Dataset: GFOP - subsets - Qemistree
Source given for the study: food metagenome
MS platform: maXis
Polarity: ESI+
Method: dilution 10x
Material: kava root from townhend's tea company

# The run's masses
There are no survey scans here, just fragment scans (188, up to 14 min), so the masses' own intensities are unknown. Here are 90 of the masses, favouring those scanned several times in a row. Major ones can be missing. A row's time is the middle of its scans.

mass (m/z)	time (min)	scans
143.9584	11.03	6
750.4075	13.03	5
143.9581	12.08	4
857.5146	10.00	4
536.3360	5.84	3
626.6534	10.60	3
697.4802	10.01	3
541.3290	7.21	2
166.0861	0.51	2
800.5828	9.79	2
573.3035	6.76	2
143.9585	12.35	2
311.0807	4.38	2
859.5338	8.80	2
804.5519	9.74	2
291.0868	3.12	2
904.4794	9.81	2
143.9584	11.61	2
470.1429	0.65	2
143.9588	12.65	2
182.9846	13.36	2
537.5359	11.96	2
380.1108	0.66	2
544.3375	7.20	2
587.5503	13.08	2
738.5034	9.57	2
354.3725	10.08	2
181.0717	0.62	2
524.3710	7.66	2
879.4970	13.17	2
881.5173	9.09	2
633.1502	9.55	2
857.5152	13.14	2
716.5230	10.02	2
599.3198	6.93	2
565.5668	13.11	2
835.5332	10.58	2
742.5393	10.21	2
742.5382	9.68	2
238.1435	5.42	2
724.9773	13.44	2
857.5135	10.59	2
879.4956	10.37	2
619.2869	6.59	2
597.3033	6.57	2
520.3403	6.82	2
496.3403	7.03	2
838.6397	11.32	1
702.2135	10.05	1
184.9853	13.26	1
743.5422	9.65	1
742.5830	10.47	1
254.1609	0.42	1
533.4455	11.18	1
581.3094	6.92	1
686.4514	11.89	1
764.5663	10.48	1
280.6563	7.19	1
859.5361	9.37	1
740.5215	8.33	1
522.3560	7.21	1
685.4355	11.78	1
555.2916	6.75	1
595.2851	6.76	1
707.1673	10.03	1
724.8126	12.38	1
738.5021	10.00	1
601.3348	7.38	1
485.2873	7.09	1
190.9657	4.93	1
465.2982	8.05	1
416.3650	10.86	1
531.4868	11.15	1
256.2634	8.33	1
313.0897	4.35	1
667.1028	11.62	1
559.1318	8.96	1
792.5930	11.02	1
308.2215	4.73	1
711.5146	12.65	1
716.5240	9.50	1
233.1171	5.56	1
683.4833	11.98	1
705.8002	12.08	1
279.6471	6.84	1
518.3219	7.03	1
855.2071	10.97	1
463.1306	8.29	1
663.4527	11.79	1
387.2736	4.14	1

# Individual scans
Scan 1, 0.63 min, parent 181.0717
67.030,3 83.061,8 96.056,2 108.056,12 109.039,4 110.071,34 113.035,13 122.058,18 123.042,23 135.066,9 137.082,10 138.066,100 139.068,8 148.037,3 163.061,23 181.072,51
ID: Putatively Theobromine (C7H8N4O2, [M+H]+): Cn1cnc2c1c(=O)[nH]c(=O)n2C Isomers are not excluded.
Peak formulas, by exact mass: 181.072 precursor; 163.061 C7H7N4O+ (H2O lost); 138.066 C6H8N3O+ (HNCO lost); 137.082 C6H9N4+ (CO2 lost); 135.066 C6H7N4+ (CH2O2 lost); 123.042 C5H5N3O+•; 122.058 C5H6N4+•; 113.035 C4H5N2O2+ (C3H4N2 lost); 110.071 C5H8N3+ (C2HNO2 lost); 109.039 C5H5N2O+ (C2H4N2O lost); 108.056 C5H6N3+ (C2H3NO2 lost); 83.061 C4H7N2+ (C3H2N2O2 lost); 67.030 C3H3N2+

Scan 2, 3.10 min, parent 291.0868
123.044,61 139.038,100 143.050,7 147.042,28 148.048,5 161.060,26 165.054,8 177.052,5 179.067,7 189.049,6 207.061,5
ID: [M+H]+, C15H14O6, Oc1cc(O)c2c(c1)OC(c1ccc(O)c(O)c1)C(O)C2, epicatechin [level 2] Ambiguous: 3`,4,4`,5,7-Pentahydroxyflavan (Oc1cc(O)c2c(c1)OC(c1ccc(O)c(O)c1)CC2O) fits too.
Peak formulas, by exact mass: 165.054 C9H9O3+; 161.060 C10H9O2+; 143.050 C10H7O+; 123.044 C7H7O2+

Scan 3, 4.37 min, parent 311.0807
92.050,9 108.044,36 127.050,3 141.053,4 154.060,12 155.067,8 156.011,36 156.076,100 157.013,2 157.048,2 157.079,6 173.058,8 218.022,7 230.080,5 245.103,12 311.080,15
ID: Likely Sulfadimethoxine, COc1cc(NS(=O)(=O)c2ccc(N)cc2)nc(OC)n1 (C12H14N4O4S, [M+H]+). (p = 0.79). Class: Benzene and substituted derivatives.
Peak formulas, by exact mass: 311.080 precursor; 245.103 C12H13N4O2+ (H2O2S lost); 218.022 C6H8N3O4S+ (piece *S(=O)(=O)Nc1cc(OC)nc(OC)n1); 156.076 C6H10N3O2+ (piece *Nc1cc(OC)nc(OC)n1); 156.011 C6H6NO2S+ (piece *S(=O)(=O)c1ccc(N)cc1); 154.060 C6H8N3O2+ (piece *Nc1cc(OC)nc(OC)n1); 108.044 C6H6NO+; 92.050 C6H6N+ (piece *c1ccc(N)cc1)
Structure candidates for C12H14N4O4S [M+H]+, most likely first: Sulfadimethoxine, COc1cc(NS(=O)(=O)c2ccc(N)cc2)nc(OC)n1, p=0.79; sulphamoprine, COc1cc(OC)nc(NS(=O)(=O)c2ccc(N)cc2)n1, p=0.09; Sulfadoxine, COc1ncnc(NS(=O)(=O)c2ccc(N)cc2)c1OC, p=0.05; none of these, p=0.07

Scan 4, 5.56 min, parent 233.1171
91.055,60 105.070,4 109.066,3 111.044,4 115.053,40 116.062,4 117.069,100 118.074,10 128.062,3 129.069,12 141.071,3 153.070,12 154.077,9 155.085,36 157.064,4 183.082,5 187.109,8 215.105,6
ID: [M+H]+ of Dihydrokavain (C14H16O3); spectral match. O(C)C1=CC(=O)OC(CCc2ccccc2)C1.
Peak formulas, by exact mass: 215.105 C14H15O2+ (H2O lost); 157.064 C11H9O+ (C3H8O2 lost); 155.085 C12H11+ (C2H6O3 lost); 153.070 C12H9+; 141.071 C11H9+ (C3H8O3 lost); 129.069 C10H9+; 117.069 C9H9+; 115.053 C9H7+; 111.044 C6H7O2+; 105.070 C8H9+ (piece *CCc1ccccc1); 91.055 C7H7+ benzyl/tropylium

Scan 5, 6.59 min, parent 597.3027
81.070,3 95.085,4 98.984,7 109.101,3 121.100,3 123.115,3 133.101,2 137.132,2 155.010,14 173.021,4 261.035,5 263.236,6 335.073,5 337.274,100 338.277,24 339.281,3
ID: A weak lead: LPI 18:2, C27H49O12P, [M+H]+. (p = 0.67).
Peak formulas, by exact mass: 337.274 C21H37O3+; 335.073 C9H20O11P+; 263.236 C18H31O+; 173.021 C3H10O6P+; 155.010 C3H8O5P+; 98.984 H4O4P+

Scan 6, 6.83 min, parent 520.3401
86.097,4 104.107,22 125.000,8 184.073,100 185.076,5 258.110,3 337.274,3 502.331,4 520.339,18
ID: LPC 18:2, C26H50NO7P, [M+H]+; lysophosphatidylcholine by its class-specific fragments. Double-bond position and branching are not determined.
Peak formulas, by exact mass: 520.339 precursor; 184.073 C5H15NO4P+; 125.000 C2H6O4P+; 104.107 C5H14NO+; 86.097 C5H12N+

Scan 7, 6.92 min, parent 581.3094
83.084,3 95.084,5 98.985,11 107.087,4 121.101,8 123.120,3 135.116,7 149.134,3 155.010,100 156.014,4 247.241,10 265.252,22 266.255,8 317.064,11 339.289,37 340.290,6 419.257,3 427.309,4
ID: A weak lead: LPI 18:1, C27H51O12P, [M+H-H2O]+. (p = 0.54).
Peak formulas, by exact mass: 339.289 C21H39O3+; 265.252 C18H33O+; 247.241 C18H31+; 155.010 C3H8O5P+; 135.116 C10H15+; 121.101 C9H13+

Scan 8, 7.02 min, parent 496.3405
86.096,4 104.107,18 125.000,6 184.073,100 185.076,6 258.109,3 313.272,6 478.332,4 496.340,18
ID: lysophosphatidylcholine; LPC 16:0; C24H50NO7P; [M+H]+.
Peak formulas, by exact mass: 496.340 precursor; 313.272 C19H37O3+; 184.073 C5H15NO4P+; 125.000 C2H6O4P+; 104.107 C5H14NO+; 86.096 C5H12N+

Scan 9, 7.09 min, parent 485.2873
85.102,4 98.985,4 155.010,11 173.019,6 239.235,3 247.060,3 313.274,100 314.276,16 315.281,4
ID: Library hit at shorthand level: LPG 16:0 | C22H45O9P | [M+H]+.
Peak formulas, by exact mass: 313.274 C19H37O3+; 155.010 C3H8O5P+

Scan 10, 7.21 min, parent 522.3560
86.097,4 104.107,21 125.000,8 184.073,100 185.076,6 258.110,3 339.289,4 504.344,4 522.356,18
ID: LPC 18:1, C26H52NO7P, [M+H]+; lysophosphatidylcholine by its class-specific fragments.
Peak formulas, by exact mass: 522.356 precursor; 339.289 C21H39O3+; 184.073 C5H15NO4P+; 125.000 C2H6O4P+; 104.107 C5H14NO+; 86.097 C5H12N+

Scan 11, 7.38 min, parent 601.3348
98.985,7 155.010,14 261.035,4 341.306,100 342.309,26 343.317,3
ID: Probably LPI 18:0, C27H53O12P, as [M+H]+. (p = 0.78).
Peak formulas, by exact mass: 341.306 C21H41O3+; 155.010 C3H8O5P+; 98.985 H4O4P+

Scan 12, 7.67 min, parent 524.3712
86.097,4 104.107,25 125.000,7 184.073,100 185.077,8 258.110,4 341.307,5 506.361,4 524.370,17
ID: Level 3: LPC 18:0 | C26H54NO7P | [M+H]+. Branching and the place of the chain on the backbone are not determined.
Peak formulas, by exact mass: 524.370 precursor; 506.361 C26H53NO6P+ (H2O lost); 184.073 C5H15NO4P+; 125.000 C2H6O4P+; 104.107 C5H14NO+

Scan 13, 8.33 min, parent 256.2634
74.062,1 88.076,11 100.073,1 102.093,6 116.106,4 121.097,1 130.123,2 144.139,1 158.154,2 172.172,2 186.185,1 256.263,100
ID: [M+H]+ of C16H33NO; probably Palmitamide, CCCCCCCCCCCCCCCC(N)=O or a near isomer. (p = 0.74). Class: Fatty Acyls.
Peak formulas, by exact mass: 256.263 precursor; 186.185 C11H24NO+ (C5H10 lost); 158.154 C9H20NO+ (C7H14 lost); 144.139 C8H18NO+; 130.123 C7H16NO+; 116.106 C6H14NO+; 88.076 C4H10NO+

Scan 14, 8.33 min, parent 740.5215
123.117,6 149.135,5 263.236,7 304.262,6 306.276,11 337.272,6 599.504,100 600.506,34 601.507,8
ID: [M+H]+ of PE 36:4, C41H74NO8P (rule-based lipid annotation). Only the total of carbons and double bonds is known.
Peak formulas, by exact mass: 599.504 C39H67O4+; 337.272 C21H37O3+; 304.262 C20H34NO+; 263.236 C18H31O+; 123.117 C9H15+

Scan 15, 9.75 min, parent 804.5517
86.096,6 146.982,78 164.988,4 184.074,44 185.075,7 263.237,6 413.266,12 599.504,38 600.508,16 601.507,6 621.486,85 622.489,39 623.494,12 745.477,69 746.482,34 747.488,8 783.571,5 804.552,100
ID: A weak lead: PC 36:4, C44H80NO8P, [M+Na]+. (p = 0.61).
Peak formulas, by exact mass: 804.552 precursor; 745.477 C41H71NaO8P+ (C3H9N lost); 263.237 C18H31O+; 146.982 C2H5NaO4P+; 86.096 C5H12N+

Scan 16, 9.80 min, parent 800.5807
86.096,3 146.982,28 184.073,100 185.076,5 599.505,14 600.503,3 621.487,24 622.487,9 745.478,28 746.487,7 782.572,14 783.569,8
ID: A weak lead: PC 36:3;O, C44H82NO9P, [M+H]+. (p = 0.57).
Peak formulas, by exact mass: 782.572 C44H81NO8P+ (H2O lost); 599.505 C39H67O4+; 184.073 C5H15NO4P+

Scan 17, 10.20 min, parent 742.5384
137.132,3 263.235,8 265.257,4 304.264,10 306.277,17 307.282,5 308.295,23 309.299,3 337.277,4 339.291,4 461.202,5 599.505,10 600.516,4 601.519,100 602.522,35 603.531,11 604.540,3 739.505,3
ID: Lipid: PE 36:3 (C41H76NO8P, [M+H]+).
Peak formulas, by exact mass: 603.531 C39H71O4+; 601.519 C39H69O4+; 599.505 C39H67O4+; 308.295 C20H38NO+; 306.277 C20H36NO+; 304.264 C20H34NO+

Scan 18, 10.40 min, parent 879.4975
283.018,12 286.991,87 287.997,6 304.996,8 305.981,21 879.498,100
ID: Probably PI 36:5, C45H77O13P, as [M+Na]+. A better scan would help confirm this. (p = 0.87).
Peak formulas, by exact mass: 879.498 precursor; 283.018 C6H13NaO9P+

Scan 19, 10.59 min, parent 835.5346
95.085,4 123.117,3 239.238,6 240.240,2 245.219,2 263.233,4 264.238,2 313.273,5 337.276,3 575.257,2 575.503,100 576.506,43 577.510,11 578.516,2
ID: A weak lead: PI 34:2, C43H79O13P, [M+H]+. (p = 0.64).
Peak formulas, by exact mass: 575.503 C37H67O4+; 313.273 C19H37O3+; 239.238 C16H31O+

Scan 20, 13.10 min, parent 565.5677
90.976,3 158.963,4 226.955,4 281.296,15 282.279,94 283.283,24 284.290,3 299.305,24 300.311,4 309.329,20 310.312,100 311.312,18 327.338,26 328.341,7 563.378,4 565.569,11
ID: Tentatively N-[2-(hexadecanoylamino)ethyl]octadecanamide, CCCCCCCCCCCCCCCCCC(=O)NCCNC(=O)CCCCCCCCCCCCCCC or a related isomer (C36H72N2O2, [M+H]+). (p = 0.63).
Peak formulas, by exact mass: 565.569 precursor; 327.338 C20H43N2O+; 310.312 C20H40NO+; 299.305 C18H39N2O+; 282.279 C18H36NO+; 281.296 C18H37N2+

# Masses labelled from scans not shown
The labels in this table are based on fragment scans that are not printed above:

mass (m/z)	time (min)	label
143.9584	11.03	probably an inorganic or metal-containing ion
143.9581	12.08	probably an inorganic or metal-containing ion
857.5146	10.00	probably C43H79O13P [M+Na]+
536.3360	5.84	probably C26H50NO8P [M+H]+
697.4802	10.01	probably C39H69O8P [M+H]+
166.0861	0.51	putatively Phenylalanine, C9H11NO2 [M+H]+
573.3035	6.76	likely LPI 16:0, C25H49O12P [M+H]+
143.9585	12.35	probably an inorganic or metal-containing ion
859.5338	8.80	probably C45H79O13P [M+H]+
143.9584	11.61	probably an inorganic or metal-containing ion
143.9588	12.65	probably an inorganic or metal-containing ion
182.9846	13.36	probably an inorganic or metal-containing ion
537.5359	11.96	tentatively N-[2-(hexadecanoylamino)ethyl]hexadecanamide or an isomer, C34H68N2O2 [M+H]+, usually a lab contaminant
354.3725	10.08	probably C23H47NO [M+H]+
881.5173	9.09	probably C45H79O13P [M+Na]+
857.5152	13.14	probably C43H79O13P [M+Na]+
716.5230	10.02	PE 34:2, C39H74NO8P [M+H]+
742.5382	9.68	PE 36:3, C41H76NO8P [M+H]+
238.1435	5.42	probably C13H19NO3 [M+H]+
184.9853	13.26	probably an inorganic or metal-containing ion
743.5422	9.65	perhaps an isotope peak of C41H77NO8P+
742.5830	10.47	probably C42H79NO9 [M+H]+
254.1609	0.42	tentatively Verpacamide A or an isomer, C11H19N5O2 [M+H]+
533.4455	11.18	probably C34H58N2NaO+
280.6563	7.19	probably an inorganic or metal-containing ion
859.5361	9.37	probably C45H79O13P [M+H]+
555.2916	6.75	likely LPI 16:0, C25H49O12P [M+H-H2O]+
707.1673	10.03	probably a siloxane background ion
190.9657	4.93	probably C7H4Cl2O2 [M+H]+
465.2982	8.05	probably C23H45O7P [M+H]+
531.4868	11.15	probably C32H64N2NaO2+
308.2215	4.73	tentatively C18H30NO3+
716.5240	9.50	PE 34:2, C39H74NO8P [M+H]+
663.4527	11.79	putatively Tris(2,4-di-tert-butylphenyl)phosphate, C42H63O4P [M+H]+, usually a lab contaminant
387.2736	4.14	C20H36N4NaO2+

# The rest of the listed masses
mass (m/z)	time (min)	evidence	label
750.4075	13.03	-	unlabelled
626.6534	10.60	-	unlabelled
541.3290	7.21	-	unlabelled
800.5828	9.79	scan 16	tentatively PC 36:3;O, C44H82NO9P [M+H]+
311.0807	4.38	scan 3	likely Sulfadimethoxine, C12H14N4O4S [M+H]+, often an added standard
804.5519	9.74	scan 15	tentatively PC 36:4, C44H80NO8P [M+Na]+
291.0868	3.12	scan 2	putatively epicatechin or an isomer, C15H14O6 [M+H]+
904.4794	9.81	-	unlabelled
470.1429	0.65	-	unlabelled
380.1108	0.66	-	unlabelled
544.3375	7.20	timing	probably [M+Na]+ of the molecule that gives 522.3560 (LPC 18:1)
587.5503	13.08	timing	probably [M+Na]+ of the molecule that gives 565.5668 (tentatively N-[2-(hexadecanoylamino)ethyl]octadecanamide or an isomer), usually a lab contaminant
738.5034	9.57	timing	probably [M+Na]+ of the molecule that gives 716.5240 (PE 34:2)
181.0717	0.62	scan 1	putatively Theobromine, C7H8N4O2 [M+H]+
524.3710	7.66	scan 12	LPC 18:0, C26H54NO7P [M+H]+
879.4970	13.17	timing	probably [M+2Na-H]+ of the molecule that gives 857.5152 (C43H79O13P)
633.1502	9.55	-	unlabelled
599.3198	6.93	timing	probably [M+H]+ of the molecule that gives 581.3094 (tentatively LPI 18:1)
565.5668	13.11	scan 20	tentatively N-[2-(hexadecanoylamino)ethyl]octadecanamide or an isomer, C36H72N2O2 [M+H]+, usually a lab contaminant
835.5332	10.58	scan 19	tentatively PI 34:2, C43H79O13P [M+H]+
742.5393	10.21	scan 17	PE 36:3, C41H76NO8P [M+H]+
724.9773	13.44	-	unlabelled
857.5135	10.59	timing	probably [M+Na]+ of the molecule that gives 835.5332 (tentatively PI 34:2)
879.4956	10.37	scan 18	likely PI 36:5, C45H77O13P [M+Na]+
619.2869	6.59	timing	probably [M+Na]+ of the molecule that gives 597.3033 (tentatively LPI 18:2)
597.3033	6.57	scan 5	tentatively LPI 18:2, C27H49O12P [M+H]+
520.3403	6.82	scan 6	LPC 18:2, C26H50NO7P [M+H]+
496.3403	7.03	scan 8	LPC 16:0, C24H50NO7P [M+H]+
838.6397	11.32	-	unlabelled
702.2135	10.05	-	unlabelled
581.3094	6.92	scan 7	tentatively LPI 18:1, C27H51O12P [M+H-H2O]+
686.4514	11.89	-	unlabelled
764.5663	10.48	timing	probably [M+Na]+ of the molecule that gives 742.5830 (C42H79NO9)
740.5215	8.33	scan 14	PE 36:4, C41H74NO8P [M+H]+
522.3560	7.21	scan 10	LPC 18:1, C26H52NO7P [M+H]+
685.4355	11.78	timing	probably [M+Na]+ of the molecule that gives 663.4527 (putatively Tris(2,4-di-tert-butylphenyl)phosphate), usually a lab contaminant
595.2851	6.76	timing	probably [M+Na]+ of the molecule that gives 573.3035 (likely LPI 16:0)
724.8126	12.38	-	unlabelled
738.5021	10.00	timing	probably [M+Na]+ of the molecule that gives 716.5230 (PE 34:2)
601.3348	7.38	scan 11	likely LPI 18:0, C27H53O12P [M+H]+
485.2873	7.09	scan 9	putatively LPG 16:0, C22H45O9P [M+H]+
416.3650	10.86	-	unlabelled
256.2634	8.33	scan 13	likely Palmitamide or an isomer, C16H33NO [M+H]+, usually a lab contaminant
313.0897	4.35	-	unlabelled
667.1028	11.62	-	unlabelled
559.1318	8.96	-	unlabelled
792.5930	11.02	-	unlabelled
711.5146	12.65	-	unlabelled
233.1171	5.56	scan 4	putatively Dihydrokavain, C14H16O3 [M+H]+
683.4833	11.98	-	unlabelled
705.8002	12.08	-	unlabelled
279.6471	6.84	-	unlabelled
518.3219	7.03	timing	probably [M+Na]+ of the molecule that gives 496.3403 (LPC 16:0)
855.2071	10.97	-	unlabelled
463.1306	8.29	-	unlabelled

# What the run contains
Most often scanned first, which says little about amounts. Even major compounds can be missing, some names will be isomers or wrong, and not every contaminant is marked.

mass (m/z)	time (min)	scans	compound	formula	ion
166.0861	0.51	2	putatively Phenylalanine	C9H11NO2	[M+H]+
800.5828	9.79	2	tentatively PC 36:3;O	C44H82NO9P	[M+H]+
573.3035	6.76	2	likely LPI 16:0	C25H49O12P	[M+H]+
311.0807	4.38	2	likely Sulfadimethoxine, often an added standard	C12H14N4O4S	[M+H]+
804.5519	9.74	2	tentatively PC 36:4	C44H80NO8P	[M+Na]+
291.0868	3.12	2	putatively epicatechin or an isomer	C15H14O6	[M+H]+
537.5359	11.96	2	tentatively N-[2-(hexadecanoylamino)ethyl]hexadecanamide or an isomer, usually a lab contaminant	C34H68N2O2	[M+H]+
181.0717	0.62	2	putatively Theobromine	C7H8N4O2	[M+H]+
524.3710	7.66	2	LPC 18:0	C26H54NO7P	[M+H]+
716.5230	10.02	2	PE 34:2	C39H74NO8P	[M+H]+
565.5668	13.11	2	tentatively N-[2-(hexadecanoylamino)ethyl]octadecanamide or an isomer, usually a lab contaminant	C36H72N2O2	[M+H]+
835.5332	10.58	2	tentatively PI 34:2	C43H79O13P	[M+H]+
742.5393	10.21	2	PE 36:3	C41H76NO8P	[M+H]+
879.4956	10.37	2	likely PI 36:5	C45H77O13P	[M+Na]+
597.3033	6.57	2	tentatively LPI 18:2	C27H49O12P	[M+H]+
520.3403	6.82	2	LPC 18:2	C26H50NO7P	[M+H]+
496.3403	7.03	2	LPC 16:0	C24H50NO7P	[M+H]+
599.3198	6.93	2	tentatively LPI 18:1	C27H51O12P	probably [M+H]+
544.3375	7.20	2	LPC 18:1	C26H52NO7P	probably [M+Na]+
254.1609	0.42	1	tentatively Verpacamide A or an isomer	C11H19N5O2	[M+H]+
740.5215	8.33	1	PE 36:4	C41H74NO8P	[M+H]+
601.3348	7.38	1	likely LPI 18:0	C27H53O12P	[M+H]+
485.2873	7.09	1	putatively LPG 16:0	C22H45O9P	[M+H]+
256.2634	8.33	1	likely Palmitamide or an isomer, usually a lab contaminant	C16H33NO	[M+H]+
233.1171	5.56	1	putatively Dihydrokavain	C14H16O3	[M+H]+
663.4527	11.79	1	putatively Tris(2,4-di-tert-butylphenyl)phosphate, usually a lab contaminant	C42H63O4P	[M+H]+